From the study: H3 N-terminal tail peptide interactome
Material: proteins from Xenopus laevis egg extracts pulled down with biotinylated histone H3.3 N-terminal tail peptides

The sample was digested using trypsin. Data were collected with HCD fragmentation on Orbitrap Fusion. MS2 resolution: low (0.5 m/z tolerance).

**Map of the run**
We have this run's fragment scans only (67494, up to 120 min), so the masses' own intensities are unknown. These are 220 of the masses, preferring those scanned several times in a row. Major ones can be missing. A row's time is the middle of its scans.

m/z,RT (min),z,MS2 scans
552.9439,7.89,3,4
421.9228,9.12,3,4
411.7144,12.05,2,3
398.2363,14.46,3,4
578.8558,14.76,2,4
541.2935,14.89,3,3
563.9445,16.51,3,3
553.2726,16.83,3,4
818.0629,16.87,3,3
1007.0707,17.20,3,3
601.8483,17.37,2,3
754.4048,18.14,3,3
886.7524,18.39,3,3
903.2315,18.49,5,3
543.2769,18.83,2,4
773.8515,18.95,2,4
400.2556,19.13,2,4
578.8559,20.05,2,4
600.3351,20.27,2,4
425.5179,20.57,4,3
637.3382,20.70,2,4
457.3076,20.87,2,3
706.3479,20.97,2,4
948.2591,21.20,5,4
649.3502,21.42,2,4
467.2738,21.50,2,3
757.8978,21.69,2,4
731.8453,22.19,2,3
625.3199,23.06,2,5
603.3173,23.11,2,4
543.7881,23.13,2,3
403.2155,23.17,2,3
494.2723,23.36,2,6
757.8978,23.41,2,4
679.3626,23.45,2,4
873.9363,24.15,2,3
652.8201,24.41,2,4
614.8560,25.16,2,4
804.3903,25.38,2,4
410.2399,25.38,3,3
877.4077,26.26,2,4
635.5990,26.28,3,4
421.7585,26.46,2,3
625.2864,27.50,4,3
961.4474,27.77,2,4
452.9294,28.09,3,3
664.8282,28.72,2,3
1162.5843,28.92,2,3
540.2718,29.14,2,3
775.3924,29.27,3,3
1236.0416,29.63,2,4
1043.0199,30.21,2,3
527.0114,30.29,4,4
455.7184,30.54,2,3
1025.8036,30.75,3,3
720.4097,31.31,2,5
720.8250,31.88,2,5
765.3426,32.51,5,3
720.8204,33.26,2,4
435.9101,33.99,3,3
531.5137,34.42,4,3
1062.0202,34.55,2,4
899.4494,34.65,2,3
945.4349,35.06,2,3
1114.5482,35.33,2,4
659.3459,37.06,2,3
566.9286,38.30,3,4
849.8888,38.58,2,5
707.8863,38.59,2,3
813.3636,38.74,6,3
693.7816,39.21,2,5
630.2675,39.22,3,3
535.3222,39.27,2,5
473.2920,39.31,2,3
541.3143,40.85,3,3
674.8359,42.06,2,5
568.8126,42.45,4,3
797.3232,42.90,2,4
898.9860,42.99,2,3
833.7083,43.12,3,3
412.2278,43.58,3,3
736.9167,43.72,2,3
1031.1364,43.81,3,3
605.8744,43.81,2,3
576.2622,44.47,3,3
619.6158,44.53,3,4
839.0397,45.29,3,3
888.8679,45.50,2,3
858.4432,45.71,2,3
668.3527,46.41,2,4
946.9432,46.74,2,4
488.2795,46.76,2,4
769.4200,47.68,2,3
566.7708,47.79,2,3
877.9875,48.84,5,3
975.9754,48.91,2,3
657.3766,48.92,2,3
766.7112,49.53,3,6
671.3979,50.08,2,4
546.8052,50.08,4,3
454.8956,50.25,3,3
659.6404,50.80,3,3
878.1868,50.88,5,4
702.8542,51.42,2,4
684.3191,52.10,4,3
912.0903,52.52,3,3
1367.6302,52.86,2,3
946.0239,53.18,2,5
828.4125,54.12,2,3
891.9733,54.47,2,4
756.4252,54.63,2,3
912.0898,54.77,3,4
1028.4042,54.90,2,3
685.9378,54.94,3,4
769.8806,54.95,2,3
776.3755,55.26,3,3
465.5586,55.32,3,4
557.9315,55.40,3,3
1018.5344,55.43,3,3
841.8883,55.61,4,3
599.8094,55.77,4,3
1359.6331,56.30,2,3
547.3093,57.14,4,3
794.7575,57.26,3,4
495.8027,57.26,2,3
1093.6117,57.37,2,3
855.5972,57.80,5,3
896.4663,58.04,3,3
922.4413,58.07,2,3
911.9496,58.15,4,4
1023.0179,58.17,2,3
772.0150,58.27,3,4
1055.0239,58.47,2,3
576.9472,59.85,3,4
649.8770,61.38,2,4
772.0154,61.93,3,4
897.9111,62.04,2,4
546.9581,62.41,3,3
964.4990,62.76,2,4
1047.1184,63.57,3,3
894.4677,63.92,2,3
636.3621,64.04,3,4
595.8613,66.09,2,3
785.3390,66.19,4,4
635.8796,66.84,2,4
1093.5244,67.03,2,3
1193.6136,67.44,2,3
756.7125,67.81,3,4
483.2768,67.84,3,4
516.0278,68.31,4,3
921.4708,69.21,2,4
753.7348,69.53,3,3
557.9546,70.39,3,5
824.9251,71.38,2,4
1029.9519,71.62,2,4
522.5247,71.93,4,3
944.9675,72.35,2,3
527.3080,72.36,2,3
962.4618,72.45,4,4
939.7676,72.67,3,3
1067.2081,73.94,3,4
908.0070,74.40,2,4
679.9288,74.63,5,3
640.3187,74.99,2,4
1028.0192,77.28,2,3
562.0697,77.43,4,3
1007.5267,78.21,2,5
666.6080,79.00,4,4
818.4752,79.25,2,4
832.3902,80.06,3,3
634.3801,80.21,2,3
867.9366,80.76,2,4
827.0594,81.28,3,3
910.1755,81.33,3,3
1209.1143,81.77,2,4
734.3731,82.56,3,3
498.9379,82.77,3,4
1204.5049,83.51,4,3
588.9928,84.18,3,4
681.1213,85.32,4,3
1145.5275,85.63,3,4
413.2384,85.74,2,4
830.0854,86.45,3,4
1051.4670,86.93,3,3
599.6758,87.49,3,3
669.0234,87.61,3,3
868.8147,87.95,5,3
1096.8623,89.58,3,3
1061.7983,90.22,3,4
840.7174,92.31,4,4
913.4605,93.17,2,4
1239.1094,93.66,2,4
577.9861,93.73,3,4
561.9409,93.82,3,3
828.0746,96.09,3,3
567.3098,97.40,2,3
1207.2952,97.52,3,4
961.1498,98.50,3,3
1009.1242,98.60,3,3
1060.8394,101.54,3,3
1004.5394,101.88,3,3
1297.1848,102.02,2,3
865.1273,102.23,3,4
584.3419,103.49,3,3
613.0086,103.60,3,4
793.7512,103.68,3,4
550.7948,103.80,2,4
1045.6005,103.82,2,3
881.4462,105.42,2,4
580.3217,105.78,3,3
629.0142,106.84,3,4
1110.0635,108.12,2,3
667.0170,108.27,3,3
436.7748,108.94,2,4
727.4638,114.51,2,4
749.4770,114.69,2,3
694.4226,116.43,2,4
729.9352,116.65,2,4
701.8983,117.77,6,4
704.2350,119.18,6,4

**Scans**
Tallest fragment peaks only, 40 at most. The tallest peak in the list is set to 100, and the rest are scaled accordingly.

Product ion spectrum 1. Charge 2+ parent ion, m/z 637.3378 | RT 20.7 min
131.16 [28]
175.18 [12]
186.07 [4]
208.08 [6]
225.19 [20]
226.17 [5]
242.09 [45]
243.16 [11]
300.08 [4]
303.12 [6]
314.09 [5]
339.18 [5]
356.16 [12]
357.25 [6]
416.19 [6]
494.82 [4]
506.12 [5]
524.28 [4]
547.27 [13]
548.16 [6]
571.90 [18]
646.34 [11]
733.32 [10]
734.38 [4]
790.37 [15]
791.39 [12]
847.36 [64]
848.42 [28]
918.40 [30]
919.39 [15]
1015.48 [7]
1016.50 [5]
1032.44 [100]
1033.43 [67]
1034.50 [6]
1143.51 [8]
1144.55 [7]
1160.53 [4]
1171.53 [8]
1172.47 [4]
Rank 1: IQNAGGSVMIQR [very high, 99%]
Source protein: Protein phosphatase 1A (XELAEV_18039805mg, A0A974C8C7)
What each peak is:
175.18: y1
225.19: b2-17
242.09: b2
303.12: y2
339.18: b3-17
356.16: b3
416.19: y3
524.28: b6-17
547.27: y4
548.16: y4+i
571.90: y11-18^2
646.34: y5
733.32: y6
734.38: y6+i
790.37: y7
847.36: y8
848.42: y8+i
918.40: y9
919.39: y9+i
1015.48: y10-17
1016.50: y10-17+i
1032.44: y10
1033.43: y10+i
1143.51: y11-17
1160.53: y11

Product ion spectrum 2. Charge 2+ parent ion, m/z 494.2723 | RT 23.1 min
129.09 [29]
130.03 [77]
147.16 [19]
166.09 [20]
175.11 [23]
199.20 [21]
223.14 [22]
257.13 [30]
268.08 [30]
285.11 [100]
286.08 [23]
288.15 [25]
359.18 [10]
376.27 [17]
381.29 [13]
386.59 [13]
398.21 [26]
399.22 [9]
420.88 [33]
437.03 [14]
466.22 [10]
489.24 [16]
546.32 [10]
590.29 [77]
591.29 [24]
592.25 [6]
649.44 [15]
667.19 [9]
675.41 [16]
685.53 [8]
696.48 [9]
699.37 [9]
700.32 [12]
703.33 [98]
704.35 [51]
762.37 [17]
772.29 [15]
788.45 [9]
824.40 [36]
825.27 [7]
Rank 1: FHITIGGSR [very high, 99%]
Source protein: Ribosomal protein L15 (rpl15.S, A0A1L8FRG2)
What each peak is:
175.11: y1
257.13: a2
285.11: b2
359.18: y4-17
376.27: y4
398.21: b3
399.22: b3+i
420.88: y8^2
489.24: y5
590.29: y6
591.29: y6+i
703.33: y7
704.35: y7+i

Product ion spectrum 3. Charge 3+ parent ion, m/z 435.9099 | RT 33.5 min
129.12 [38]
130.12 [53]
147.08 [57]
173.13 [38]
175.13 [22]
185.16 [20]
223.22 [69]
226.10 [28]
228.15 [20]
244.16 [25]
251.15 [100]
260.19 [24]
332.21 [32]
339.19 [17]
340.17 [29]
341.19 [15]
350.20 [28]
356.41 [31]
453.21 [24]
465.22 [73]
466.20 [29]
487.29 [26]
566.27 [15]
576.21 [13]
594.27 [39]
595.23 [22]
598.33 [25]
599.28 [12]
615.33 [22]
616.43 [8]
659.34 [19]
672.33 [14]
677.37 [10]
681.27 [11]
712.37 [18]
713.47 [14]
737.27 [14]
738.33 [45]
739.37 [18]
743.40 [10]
Rank 1: HLVDEPQNLIK [very high, 99%]
Source protein: Albumin (ALB, P02769, Bos taurus), a common contaminant
What each peak is:
129.12: y1-18
147.08: y1
223.22: a2
244.16: y4^2
251.15: b2
260.19: y2
332.21: b3-18
350.20: b3
465.22: b4
466.20: b4+i
487.29: y4
594.27: b5
598.33: y5-17
599.28: y5-17+i
615.33: y5
616.43: y5+i
712.37: y6

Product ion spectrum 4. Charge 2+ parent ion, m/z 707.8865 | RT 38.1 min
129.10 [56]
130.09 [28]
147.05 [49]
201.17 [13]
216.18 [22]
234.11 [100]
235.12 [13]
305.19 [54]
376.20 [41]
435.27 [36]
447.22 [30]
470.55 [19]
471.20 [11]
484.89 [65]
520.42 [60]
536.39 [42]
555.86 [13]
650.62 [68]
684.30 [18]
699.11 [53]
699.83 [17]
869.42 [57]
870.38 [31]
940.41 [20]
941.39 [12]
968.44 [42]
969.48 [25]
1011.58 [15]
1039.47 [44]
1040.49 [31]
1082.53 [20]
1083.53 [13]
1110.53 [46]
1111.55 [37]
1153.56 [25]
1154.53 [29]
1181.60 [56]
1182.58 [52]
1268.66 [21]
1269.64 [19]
Rank 1: DLDRIAGQVAAASK [very high, 99%]
Source protein: Small ribosomal subunit protein eS19 (XELAEV_18003966mg, A0AA97PYN5)
What each peak is:
129.10: y1-18
147.05: y1
201.17: a2
216.18: y2-18
234.11: y2
305.19: y3
376.20: y4
435.27: b8^2
447.22: y5
484.89: b9^2
520.42: b10^2
536.39: y11^2
555.86: b11^2
650.62: y13^2
684.30: b6
699.11: precursor-18^2
699.83: precursor-17^2
869.42: b8
870.38: b8+i
940.41: a9
968.44: b9
969.48: b9+i
1011.58: a10
1039.47: b10
1040.49: b10+i
1082.53: a11
1110.53: b11
1111.55: b11+i
1153.56: a12
1181.60: b12
1182.58: b12+i
1268.66: b13
1269.64: b13+i

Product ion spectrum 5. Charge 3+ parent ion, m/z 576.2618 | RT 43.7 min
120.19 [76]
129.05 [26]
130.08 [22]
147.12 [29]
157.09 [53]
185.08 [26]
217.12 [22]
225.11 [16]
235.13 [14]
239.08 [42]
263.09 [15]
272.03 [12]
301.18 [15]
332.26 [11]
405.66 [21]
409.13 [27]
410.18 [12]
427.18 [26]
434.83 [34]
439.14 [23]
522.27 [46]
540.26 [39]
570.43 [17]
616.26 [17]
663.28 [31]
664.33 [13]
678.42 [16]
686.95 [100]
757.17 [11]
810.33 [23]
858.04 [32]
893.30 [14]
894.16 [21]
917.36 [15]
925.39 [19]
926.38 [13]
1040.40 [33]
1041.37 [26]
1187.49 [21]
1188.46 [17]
Rank 1: HTTSIFDDFSHYEK [very high, 99%]
Source protein: YTH domain-containing family protein (ythdf1.S, A0A974BTF5)
What each peak is:
129.05: y1-18
147.12: y1
239.08: b2
332.26: y5^2
405.66: y6^2
409.13: b4-18
427.18: b4
439.14: y3
522.27: b5-18
540.26: b5
570.43: precursor-18^3
663.28: y5
664.33: y5+i
810.33: y6
917.36: b8
925.39: y7
926.38: y7+i
1040.40: y8
1041.37: y8+i
1187.49: y9
1188.46: y9+i

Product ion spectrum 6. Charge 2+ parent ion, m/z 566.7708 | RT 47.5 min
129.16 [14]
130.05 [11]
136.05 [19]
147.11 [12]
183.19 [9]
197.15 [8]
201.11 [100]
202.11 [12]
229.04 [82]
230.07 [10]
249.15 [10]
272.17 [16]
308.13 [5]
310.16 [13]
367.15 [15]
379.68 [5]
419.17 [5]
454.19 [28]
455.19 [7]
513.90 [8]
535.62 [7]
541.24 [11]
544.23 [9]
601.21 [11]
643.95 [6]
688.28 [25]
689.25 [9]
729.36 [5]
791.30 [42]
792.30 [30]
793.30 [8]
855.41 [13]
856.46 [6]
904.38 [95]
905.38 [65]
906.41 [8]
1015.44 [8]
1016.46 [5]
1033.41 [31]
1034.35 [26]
Rank 1: VELCSFSGYK [very high, 99%]
Source protein: Large ribosomal subunit protein eL24 (rpl24.S, A0A1L8H8B8)
What each peak is:
136.05: Imm-Y
147.11: y1
201.11: a2
229.04: b2
310.16: y2
367.15: y3
454.19: y4
455.19: y4+i
601.21: y5
688.28: y6
689.25: y6+i
791.30: y7
904.38: y8
905.38: y8+i
1015.44: y9-18
1033.41: y9

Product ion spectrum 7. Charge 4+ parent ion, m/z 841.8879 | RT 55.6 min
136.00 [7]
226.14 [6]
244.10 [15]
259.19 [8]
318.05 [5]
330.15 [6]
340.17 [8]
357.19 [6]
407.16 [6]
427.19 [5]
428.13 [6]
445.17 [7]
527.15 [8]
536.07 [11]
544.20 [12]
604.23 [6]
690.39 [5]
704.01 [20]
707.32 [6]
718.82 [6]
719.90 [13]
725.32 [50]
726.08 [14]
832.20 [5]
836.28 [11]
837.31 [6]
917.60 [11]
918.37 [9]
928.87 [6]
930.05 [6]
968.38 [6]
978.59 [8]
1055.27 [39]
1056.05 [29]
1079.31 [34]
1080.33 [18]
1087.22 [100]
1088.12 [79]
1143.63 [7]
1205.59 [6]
Rank 1: SGNADVYENEIPGGQYTNLHFQAHSM(ox)GLGNK [high, 90%]
Source protein: Pyruvate carboxylase (LOC108715122, A0A1L8GCZ4)
What each peak is:
136.00: Imm-Y
244.10: y2-17
259.19: b3
330.15: b4
427.19: b5-18
428.13: b5-17
445.17: b5
527.15: b6-17
544.20: b6
707.32: b7
725.32: y20^3
836.28: b8
837.31: b8+i
917.60: y16^2
1079.31: b10
1080.33: b10+i
1087.22: y20^2
1143.63: y21^2
1205.59: y11

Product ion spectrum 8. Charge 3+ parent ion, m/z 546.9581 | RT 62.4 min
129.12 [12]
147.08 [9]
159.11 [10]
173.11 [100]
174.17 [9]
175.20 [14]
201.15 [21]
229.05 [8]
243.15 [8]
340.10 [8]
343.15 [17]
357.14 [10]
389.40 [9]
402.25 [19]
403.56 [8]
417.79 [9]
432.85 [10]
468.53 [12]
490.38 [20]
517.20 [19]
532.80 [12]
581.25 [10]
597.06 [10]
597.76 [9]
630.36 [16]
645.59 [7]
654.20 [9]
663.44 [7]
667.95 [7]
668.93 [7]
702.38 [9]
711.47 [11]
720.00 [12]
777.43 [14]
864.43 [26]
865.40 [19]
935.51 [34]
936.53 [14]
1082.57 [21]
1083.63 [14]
Rank 1: SLNNQFASFIDKVR [very high, 99%]
Source protein: Keratin, type II cytoskeletal 1 (KRT1, P04264, Homo sapiens) (or a close relative), a common contaminant
What each peak is:
173.11: a2
175.20: y1
201.15: b2
389.40: y6^2
402.25: y3
432.85: y7^2
468.53: y8^2
517.20: y4
532.80: y9-18^2
630.36: y5
720.00: y12^2
777.43: y6
864.43: y7
935.51: y8
936.53: y8+i
1082.57: y9
1083.63: y9+i

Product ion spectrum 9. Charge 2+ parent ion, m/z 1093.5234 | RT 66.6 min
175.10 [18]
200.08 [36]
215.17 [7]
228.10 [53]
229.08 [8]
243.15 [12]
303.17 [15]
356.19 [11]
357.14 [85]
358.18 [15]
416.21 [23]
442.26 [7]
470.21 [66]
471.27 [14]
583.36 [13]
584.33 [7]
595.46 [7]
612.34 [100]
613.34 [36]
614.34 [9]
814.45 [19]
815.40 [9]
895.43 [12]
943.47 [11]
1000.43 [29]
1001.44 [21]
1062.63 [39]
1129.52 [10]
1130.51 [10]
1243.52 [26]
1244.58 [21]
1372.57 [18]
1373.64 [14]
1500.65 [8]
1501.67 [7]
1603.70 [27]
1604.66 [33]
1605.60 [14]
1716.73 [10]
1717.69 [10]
Rank 1: NIELICQENEGESDPVLQR [very high, 99%]
Source protein: Microtubule-associated protein RP/EB family member 1 (mapre1.S, Q8UW77)
What each peak is:
175.10: y1
200.08: a2
228.10: b2
303.17: y2
357.14: b3
358.18: b3+i
416.21: y3
442.26: a4
470.21: b4
471.27: b4+i
583.36: b5
595.46: y5-17
612.34: y5
613.34: y5+i
814.45: y7 or b7
943.47: y8 or b8
1000.43: y9
1001.44: y9+i
1129.52: y10
1243.52: y11 or b11
1372.57: y12 or b12
1500.65: y13
1501.67: y13+i
1603.70: y14
1716.73: y15
1717.69: y15+i

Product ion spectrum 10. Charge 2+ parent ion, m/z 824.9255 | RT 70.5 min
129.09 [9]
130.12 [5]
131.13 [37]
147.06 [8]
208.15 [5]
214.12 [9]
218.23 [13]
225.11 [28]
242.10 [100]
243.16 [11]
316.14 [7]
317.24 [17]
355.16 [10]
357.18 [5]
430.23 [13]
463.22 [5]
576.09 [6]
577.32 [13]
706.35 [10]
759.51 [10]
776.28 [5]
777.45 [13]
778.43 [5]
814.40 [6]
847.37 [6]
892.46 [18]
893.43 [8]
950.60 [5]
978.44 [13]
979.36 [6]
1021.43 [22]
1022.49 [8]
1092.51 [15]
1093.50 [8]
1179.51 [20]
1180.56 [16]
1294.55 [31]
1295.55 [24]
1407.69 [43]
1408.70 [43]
Rank 1: LQLDSAEDAEFIVAK [very high, 99%]
Source protein: 26S proteasome non-ATPase regulatory subunit 3 (XELAEV_18043155mg, A0A974H2J6)
What each peak is:
129.09: y1-18
147.06: y1
214.12: a2
218.23: y2
225.11: b2-17
242.10: b2
317.24: y3
355.16: b3
430.23: y4
577.32: y5
706.35: y6
759.51: y14-18^2 or y7-18
777.45: y7
778.43: y7+i
892.46: y8
893.43: y8+i
1021.43: y9
1022.49: y9+i
1092.51: y10
1093.50: y10+i
1179.51: y11
1180.56: y11+i
1294.55: y12
1295.55: y12+i
1407.69: y13
1408.70: y13+i

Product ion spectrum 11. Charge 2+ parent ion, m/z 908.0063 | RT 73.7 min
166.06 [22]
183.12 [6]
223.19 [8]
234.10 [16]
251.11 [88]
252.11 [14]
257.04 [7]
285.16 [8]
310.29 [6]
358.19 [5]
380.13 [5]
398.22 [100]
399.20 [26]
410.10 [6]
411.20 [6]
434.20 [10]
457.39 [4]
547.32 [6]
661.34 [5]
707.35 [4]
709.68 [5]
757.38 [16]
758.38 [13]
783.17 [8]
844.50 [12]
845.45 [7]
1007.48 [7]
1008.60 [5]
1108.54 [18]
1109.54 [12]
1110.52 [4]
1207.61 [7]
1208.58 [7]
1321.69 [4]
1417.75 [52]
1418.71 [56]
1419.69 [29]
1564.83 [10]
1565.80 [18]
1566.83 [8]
Rank 1: IHFPLVTYSPIISAEK [very high, 99%]
Source protein: Tubulin alpha chain (XELAEV_18017872mg, A0A974HTA2)
What each peak is:
223.19: a2
234.10: b2-17
251.11: b2
380.13: b3-18
398.22: b3
399.20: b3+i
434.20: y4
547.32: y5
661.34: y12^2
707.35: b6
757.38: y7
783.17: y14^2
844.50: y8
845.45: y8+i
1007.48: y9
1008.60: y9+i
1108.54: y10
1109.54: y10+i
1207.61: y11
1208.58: y11+i
1417.75: y13
1418.71: y13+i
1564.83: y14

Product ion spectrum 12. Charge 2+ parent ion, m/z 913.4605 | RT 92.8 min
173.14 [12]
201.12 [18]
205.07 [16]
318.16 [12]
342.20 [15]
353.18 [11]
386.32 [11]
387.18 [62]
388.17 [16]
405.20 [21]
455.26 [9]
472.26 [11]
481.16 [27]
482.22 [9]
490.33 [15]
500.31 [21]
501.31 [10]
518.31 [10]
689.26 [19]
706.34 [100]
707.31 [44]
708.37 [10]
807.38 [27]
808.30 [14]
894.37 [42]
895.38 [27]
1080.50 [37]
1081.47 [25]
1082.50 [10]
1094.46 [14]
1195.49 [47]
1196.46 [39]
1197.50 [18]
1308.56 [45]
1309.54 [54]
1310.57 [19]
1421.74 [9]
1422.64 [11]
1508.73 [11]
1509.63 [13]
Rank 1: FGISILDWSTPQGNYK [very high, 99%]
Source protein: TRPM8 channel-associated factor homolog (LOC108711268, A0A1L8GZZ1)
What each peak is:
205.07: b2
318.16: b3
387.18: b4-18
388.17: b4-18+i
405.20: b4
481.16: y4
482.22: y4+i
490.33: a5
500.31: b5-18
501.31: b5-18+i
518.31: b5
689.26: y6-17
706.34: y6
707.31: y6+i
807.38: y7
808.30: y7+i
894.37: y8
895.38: y8+i
1080.50: y9
1081.47: y9+i
1195.49: y10
1196.46: y10+i
1308.56: y11
1421.74: y12
1508.73: y13
1509.63: y13+i

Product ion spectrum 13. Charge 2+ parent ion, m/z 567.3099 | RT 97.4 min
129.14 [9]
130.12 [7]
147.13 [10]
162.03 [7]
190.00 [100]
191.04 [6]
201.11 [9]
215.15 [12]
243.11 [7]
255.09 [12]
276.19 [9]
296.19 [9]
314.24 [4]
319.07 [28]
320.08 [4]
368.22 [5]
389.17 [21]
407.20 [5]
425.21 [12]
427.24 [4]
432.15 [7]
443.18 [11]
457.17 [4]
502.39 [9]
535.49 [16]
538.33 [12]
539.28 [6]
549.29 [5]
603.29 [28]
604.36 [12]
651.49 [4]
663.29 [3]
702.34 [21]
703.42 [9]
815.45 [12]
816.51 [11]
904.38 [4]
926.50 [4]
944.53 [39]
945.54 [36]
Rank 1: (ac)-M(ox)ELVTILEK [very high, 99%]
Source protein: Importin subunit beta (kpnb1, P52297)
What each peak is:
129.14: y1-18
147.13: y1
162.03: a1
190.00: b1
276.19: y2
319.07: b2
389.17: y3
432.15: b3
502.39: y4
603.29: y5
604.36: y5+i
702.34: y6
703.42: y6+i
815.45: y7
926.50: y8-18
944.53: y8

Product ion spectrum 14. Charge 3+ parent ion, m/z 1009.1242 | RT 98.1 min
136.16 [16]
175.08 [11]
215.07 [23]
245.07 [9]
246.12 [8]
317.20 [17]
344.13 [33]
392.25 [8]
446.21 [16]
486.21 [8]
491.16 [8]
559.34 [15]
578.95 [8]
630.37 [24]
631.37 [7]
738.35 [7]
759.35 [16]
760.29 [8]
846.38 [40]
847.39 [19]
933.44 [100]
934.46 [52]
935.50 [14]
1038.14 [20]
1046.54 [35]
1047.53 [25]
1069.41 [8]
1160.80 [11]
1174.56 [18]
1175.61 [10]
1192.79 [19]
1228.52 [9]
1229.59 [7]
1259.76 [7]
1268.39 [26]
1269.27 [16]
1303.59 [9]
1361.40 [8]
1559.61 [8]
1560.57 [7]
Rank 1: VDEFPLCGHMVSDEYEQLSSEALEAAR [very high, 99%]
Source protein: Rpl10-prov protein (rpl10.S, Q7ZXK4)
What each peak is:
136.16: Imm-Y
175.08: y1
215.07: b2
317.20: y3
344.13: b3
446.21: y4
491.16: b4
559.34: y5
630.37: y6
631.37: y6+i
759.35: y7
760.29: y7+i
846.38: y8
847.39: y8+i
933.44: y9
934.46: y9+i
1038.14: b18-18^2
1046.54: y10
1047.53: y10+i
1174.56: y11
1175.61: y11+i
1228.52: b11
1229.59: b11+i
1259.76: y23-17^2
1268.39: y23^2
1303.59: y12
1559.61: b14
1560.57: b14+i

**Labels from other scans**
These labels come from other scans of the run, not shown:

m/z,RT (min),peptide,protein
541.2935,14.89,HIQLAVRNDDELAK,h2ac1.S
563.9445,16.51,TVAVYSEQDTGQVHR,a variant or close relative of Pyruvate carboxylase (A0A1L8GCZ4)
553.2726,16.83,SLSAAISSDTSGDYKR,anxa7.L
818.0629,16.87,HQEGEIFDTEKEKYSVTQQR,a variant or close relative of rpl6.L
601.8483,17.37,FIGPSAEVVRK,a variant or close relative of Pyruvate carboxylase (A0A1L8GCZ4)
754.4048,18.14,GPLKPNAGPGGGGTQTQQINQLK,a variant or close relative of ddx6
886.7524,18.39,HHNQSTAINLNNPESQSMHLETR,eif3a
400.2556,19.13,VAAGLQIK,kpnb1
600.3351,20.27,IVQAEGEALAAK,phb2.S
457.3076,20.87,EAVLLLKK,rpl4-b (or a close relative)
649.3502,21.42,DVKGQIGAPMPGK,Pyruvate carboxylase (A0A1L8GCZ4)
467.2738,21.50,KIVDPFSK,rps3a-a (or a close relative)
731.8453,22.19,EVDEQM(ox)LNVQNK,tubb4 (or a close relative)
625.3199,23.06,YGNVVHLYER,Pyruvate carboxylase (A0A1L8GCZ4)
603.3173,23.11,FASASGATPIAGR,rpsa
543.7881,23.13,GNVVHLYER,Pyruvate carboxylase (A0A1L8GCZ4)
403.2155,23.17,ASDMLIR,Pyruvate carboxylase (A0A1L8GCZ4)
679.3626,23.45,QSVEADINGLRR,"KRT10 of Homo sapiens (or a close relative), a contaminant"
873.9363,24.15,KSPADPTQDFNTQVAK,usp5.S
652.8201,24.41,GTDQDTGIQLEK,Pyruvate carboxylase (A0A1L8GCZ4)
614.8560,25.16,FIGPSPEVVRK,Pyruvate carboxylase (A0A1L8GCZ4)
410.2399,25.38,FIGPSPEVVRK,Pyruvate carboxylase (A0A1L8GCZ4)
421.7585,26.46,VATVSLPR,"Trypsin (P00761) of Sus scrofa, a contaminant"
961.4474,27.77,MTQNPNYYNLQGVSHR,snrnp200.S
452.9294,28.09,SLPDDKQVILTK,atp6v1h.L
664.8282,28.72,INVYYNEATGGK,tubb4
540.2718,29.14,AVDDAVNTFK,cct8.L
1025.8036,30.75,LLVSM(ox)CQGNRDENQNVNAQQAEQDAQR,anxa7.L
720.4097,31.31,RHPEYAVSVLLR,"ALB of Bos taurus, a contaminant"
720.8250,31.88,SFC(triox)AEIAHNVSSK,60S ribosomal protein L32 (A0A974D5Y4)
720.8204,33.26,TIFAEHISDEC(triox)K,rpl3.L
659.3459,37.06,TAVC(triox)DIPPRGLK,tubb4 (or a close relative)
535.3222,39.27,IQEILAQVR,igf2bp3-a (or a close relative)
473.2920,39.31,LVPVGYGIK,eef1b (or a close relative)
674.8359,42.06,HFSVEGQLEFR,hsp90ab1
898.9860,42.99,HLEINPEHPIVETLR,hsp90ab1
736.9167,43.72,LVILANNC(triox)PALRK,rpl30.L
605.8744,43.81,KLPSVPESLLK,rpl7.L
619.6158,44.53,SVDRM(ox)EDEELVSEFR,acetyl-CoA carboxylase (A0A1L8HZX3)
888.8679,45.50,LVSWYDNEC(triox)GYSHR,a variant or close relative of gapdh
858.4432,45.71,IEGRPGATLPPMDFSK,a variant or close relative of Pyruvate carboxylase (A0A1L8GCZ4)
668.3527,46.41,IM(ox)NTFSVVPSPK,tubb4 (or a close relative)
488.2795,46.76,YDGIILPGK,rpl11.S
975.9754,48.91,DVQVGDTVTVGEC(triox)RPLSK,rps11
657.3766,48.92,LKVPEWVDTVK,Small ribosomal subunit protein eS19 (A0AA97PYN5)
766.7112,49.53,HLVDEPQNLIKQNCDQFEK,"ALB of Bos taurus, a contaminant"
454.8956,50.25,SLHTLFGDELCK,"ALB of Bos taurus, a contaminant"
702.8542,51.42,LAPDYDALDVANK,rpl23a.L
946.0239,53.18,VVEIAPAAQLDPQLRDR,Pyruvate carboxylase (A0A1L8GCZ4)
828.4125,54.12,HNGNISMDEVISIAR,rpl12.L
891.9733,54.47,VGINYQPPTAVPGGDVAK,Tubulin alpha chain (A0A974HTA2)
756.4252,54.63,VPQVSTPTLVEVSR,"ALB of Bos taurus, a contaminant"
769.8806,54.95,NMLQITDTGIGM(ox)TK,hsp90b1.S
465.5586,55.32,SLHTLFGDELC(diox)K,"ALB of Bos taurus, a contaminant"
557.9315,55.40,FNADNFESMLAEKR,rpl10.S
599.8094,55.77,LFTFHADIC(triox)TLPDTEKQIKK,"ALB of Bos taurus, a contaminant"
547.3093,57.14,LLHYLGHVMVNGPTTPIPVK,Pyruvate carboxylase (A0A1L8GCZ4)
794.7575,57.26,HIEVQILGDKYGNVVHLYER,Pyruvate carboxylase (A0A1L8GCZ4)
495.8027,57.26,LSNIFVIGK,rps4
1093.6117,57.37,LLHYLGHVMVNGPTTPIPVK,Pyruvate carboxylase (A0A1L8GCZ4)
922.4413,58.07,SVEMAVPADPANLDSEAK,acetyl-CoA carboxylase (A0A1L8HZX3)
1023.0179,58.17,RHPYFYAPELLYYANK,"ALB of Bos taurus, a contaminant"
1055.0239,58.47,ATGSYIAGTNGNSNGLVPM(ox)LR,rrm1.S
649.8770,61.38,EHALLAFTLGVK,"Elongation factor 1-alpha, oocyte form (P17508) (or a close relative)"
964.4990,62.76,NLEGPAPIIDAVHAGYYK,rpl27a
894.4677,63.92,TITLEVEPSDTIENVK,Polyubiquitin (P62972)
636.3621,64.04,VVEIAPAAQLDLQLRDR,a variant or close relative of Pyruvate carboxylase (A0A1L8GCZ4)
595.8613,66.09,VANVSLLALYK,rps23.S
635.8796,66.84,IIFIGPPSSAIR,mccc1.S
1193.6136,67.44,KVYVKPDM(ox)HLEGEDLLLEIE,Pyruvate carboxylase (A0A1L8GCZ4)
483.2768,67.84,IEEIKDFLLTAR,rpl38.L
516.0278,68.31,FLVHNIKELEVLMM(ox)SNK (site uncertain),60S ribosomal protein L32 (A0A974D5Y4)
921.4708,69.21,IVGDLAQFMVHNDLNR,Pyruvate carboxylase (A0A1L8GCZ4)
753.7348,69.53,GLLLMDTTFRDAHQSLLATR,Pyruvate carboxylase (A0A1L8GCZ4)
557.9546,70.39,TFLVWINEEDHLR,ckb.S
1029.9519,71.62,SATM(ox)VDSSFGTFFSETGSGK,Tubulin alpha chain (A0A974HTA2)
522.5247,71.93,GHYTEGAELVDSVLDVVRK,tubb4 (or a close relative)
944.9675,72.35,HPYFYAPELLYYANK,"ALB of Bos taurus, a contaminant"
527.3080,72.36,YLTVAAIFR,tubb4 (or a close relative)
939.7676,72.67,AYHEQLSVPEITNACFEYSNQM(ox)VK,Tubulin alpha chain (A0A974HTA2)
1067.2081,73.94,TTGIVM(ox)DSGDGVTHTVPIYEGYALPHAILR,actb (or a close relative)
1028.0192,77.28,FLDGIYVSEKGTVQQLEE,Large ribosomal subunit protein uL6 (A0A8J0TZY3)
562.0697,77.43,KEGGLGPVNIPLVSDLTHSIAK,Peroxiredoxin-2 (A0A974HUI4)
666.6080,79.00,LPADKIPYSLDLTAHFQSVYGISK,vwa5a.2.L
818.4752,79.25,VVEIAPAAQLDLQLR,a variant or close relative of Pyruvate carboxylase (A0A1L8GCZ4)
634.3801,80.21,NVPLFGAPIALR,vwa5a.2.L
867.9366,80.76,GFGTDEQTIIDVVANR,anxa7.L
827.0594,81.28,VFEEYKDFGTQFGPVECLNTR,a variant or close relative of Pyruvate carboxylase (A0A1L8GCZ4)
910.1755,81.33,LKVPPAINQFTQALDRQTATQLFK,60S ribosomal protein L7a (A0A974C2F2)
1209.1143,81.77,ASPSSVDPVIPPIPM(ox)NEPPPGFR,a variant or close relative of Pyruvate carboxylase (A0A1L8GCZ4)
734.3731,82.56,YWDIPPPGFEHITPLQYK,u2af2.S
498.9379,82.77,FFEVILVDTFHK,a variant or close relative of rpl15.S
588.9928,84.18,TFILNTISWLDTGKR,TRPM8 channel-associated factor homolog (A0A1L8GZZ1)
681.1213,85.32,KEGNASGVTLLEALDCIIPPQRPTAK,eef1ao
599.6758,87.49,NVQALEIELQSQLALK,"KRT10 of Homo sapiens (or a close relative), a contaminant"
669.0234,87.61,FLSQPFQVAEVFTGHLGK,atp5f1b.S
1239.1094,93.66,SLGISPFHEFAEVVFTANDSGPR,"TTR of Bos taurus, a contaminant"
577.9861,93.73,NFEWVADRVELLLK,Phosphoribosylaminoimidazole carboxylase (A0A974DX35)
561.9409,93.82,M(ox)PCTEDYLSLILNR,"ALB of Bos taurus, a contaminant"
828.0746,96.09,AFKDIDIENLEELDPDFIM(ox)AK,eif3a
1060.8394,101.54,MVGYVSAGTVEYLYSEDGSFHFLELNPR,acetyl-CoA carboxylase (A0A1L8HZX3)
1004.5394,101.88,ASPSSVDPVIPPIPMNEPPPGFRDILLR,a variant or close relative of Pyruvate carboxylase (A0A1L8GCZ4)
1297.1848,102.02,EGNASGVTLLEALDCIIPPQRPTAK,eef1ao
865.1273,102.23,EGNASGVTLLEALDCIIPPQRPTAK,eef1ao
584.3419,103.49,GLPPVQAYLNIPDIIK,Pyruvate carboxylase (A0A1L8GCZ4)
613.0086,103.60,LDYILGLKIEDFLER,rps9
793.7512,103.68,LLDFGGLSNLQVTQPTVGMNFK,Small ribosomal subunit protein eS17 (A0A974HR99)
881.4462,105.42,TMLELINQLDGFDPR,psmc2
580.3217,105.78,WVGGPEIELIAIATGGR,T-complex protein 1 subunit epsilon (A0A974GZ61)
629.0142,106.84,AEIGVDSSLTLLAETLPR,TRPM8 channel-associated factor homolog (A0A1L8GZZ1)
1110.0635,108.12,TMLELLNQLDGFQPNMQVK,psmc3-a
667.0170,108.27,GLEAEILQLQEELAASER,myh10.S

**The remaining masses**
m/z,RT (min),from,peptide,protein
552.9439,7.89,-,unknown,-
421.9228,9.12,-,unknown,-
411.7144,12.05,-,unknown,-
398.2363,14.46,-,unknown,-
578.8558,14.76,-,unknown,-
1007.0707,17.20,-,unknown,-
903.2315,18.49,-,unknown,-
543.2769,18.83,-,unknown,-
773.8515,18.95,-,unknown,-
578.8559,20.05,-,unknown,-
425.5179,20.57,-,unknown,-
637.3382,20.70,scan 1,IQNAGGSVMIQR,Protein phosphatase 1A (A0A974C8C7)
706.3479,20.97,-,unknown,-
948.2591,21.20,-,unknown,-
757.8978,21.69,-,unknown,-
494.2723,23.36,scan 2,FHITIGGSR,rpl15.S
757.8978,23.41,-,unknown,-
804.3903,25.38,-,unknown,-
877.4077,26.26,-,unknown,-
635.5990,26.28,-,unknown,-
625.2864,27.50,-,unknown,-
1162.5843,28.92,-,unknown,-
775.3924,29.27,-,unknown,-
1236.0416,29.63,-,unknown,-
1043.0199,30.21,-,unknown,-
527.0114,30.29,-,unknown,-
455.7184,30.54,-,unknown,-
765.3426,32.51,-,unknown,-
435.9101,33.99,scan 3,HLVDEPQNLIK,"ALB of Bos taurus, a contaminant"
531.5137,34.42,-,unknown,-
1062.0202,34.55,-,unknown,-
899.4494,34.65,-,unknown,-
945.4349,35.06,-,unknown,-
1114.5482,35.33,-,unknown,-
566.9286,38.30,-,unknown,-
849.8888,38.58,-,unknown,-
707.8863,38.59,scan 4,DLDRIAGQVAAASK,Small ribosomal subunit protein eS19 (A0AA97PYN5)
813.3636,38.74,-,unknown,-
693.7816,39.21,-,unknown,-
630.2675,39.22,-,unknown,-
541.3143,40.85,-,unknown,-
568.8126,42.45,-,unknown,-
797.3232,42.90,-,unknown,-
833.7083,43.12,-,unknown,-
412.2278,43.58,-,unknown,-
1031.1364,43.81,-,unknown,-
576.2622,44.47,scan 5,HTTSIFDDFSHYEK,ythdf1.S
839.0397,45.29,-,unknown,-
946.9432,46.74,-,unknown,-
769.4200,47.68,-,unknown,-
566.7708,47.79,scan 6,VELCSFSGYK,rpl24.S
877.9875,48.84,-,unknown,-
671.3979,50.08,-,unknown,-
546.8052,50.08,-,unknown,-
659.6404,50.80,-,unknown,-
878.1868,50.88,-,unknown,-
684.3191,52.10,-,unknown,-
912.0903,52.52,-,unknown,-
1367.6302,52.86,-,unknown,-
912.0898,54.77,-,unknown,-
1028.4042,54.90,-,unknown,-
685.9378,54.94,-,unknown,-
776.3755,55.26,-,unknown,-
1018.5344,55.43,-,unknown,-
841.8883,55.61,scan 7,SGNADVYENEIPGGQYTNLHFQAHSM(ox)GLGNK,Pyruvate carboxylase (A0A1L8GCZ4)
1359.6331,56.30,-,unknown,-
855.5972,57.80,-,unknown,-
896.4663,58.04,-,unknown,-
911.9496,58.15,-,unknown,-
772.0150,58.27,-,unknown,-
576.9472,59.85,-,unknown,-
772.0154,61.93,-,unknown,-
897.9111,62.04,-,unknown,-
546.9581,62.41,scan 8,SLNNQFASFIDKVR,"KRT1 of Homo sapiens (or a close relative), a contaminant"
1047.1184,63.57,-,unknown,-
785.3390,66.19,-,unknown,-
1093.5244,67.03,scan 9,NIELICQENEGESDPVLQR,mapre1.S
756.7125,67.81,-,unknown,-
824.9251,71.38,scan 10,LQLDSAEDAEFIVAK,26S proteasome non-ATPase regulatory subunit 3 (A0A974H2J6)
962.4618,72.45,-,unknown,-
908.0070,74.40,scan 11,IHFPLVTYSPIISAEK,Tubulin alpha chain (A0A974HTA2)
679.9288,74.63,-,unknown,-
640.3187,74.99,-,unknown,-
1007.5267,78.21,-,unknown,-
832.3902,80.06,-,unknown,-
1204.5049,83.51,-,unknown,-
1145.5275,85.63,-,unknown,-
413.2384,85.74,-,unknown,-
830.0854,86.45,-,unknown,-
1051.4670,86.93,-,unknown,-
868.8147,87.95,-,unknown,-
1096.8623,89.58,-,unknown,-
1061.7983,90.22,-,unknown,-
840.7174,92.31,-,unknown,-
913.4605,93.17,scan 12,FGISILDWSTPQGNYK,TRPM8 channel-associated factor homolog (A0A1L8GZZ1)
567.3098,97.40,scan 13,(ac)-M(ox)ELVTILEK,kpnb1
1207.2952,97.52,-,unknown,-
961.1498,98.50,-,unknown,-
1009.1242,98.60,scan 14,VDEFPLCGHMVSDEYEQLSSEALEAAR,rpl10.S
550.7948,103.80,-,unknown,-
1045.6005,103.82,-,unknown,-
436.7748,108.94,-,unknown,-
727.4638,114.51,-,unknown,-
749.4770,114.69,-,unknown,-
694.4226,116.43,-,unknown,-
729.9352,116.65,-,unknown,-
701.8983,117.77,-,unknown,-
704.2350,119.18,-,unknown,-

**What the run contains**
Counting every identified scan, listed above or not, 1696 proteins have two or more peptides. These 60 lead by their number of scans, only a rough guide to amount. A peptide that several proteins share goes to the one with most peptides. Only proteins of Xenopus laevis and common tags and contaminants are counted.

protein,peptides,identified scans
"Pyruvate carboxylase (LOC108715122, A0A1L8GCZ4)",171,989
"Albumin (ALB, P02769, Bos taurus), a common contaminant",81,469
"acetyl-CoA carboxylase (LOC108715603, A0A1L8HZX3)",112,217
"Tubulin beta-4 chain (tubb4, P30883)",47,199
"Cytoplasmic dynein 1 heavy chain 1 (dync1h1.L, A0A1L8F9X9)",151,195
"Heat shock cognate protein HSP 90-beta (hsp90ab1, Q6AZV1)",61,182
"Elongation factor 1-alpha, oocyte form (P17508)",36,156
"TRPM8 channel-associated factor homolog (LOC108711268, A0A1L8GZZ1)",58,155
"Myosin-9 (myh9.L, O93522)",89,126
"Tubulin alpha chain (XELAEV_18017872mg, A0A974HTA2)",40,126
"creatine kinase (ckb.S, A0A8J1LPR8)",32,106
"Methylcrotonoyl-CoA carboxylase subunit alpha, mitochondrial (mccc1.S, Q6GMB7)",44,105
"Bifunctional glutamate/proline--tRNA ligase (eprs1.L, A0A8J1KP01)",65,104
"Small ribosomal subunit protein uS3A (rps3-a, P02350)",26,104
"Propionyl-CoA carboxylase alpha chain, mitochondrial (pcca.L, A0A1L8HH71)",50,102
"Clathrin heavy chain (cltc.S, A0A8J1MF51)",68,99
"Annexin (anxa7.L, Q6DCF9)",32,95
"Ribonucleoside-diphosphate reductase (rrm1.S, A0A8J1MGU0)",42,91
"Actin, cytoplasmic 1 (actb, O93400)",25,85
"Alpha-1,4 glucan phosphorylase (pygl.S, Q63ZG6)",58,82
"Transitional endoplasmic reticulum ATPase (vcp, P23787)",49,75
"Alpha-enolase (eno1, P08734)",36,70
"Small ribosomal subunit protein eS7 (rps7, P02362)",15,70
"Large ribosomal subunit protein uL4B (rpl4-b, P02385)",32,69
"Keratin, type I cytoskeletal 10 (KRT10, P13645, Homo sapiens), a common contaminant",30,68
"EIF-2-alpha kinase activator GCN1-like (gcn1.S, A0A8J0UA78)",57,67
"Large ribosomal subunit protein uL3 (rpl3.L, Q7ZYR1)",20,67
"Myoferlin isoform X1 (myof.L, A0A8J0T9Y7)",56,65
"Elongation factor 2 (eef2.1.L, Q7ZXP8)",40,65
"Talin-1 (XELAEV_18004235mg, A0A974GZT7)",51,64
"Filamin-A isoform X1 (LOC108699999, A0A8J1LP05)",45,61
"Myosin-9 (myh9.S, A0A1L8GGP5)",41,61
"Heat shock 70 kDa protein (hspa8.L, Q7ZTK6)",31,60
"Keratin, type II cytoskeletal 1 (KRT1, P04264, Homo sapiens), a common contaminant",28,59
"Eukaryotic Translation initiation factor 4 gamma 1 isoform X1 (eif4g1.L, A0A8J0V8H5)",40,58
"T-complex protein 1 subunit beta (cct2.S, Q8AVB7)",35,58
"MGC83495 protein (vwa5a.2.L, Q6IND5)",33,58
"Importin subunit beta (kpnb1, P52297)",29,58
"Keratin, type II cytoskeletal 2 epidermal (KRT2, P35908, Homo sapiens), a common contaminant",28,58
"60S ribosomal protein L6 (rpl6.L, A0A1L8I1W4)",27,58
"Glyceraldehyde-3-phosphate dehydrogenase (gapdh, P51469)",20,58
"Vigilin (hdlbp.L, A0A1L8GAR0)",41,55
"Small ribosomal subunit protein eS1A (rps3a-a, Q801S3)",24,55
"Exportin-2 (cse1l, Q6GMY9)",32,54
"T-complex protein 1 subunit eta (LOC495278, Q7ZYP8)",29,54
"T-complex protein 1 subunit gamma (cct3, P50143)",25,54
"Small ribosomal subunit protein eS10 (rps10, Q07254)",12,54
"Keratin, type II cytoskeletal 8 (P08776)",32,53
"Glucose-6-phosphate isomerase (gpi.L, A0A1L8GL32)",27,53
"Streptavidin (P22629, Streptomyces avidinii), a common contaminant",10,53
"Pyruvate kinase PKM (pkm, Q92122)",35,52
"T-complex protein 1 subunit epsilon (XELAEV_18000429mg, A0A974GZ61)",29,52
"acetyl-CoA carboxylase (acaca.S, A0A1L8H7I7)",41,51
"Coatomer subunit alpha (copa.L, A0A8J0TIC5)",41,51
"Programmed cell death 6-interacting protein (pdcd6ip, Q9W6C5)",33,51
"Ubiquitin carboxyl-terminal hydrolase (usp5.S, A0A8J0T4P2)",36,50
"T-complex protein 1 subunit theta (cct8.L, Q7ZTL5)",34,50
"Staphylococcal nuclease domain-containing protein (snd1.L, A0A8J0ULR2)",39,49
"ATP-dependent RNA helicase ddx6 (ddx6, P54824)",25,49
"60S acidic ribosomal protein P0 (rplp0.L, A0A974E0X9)",20,49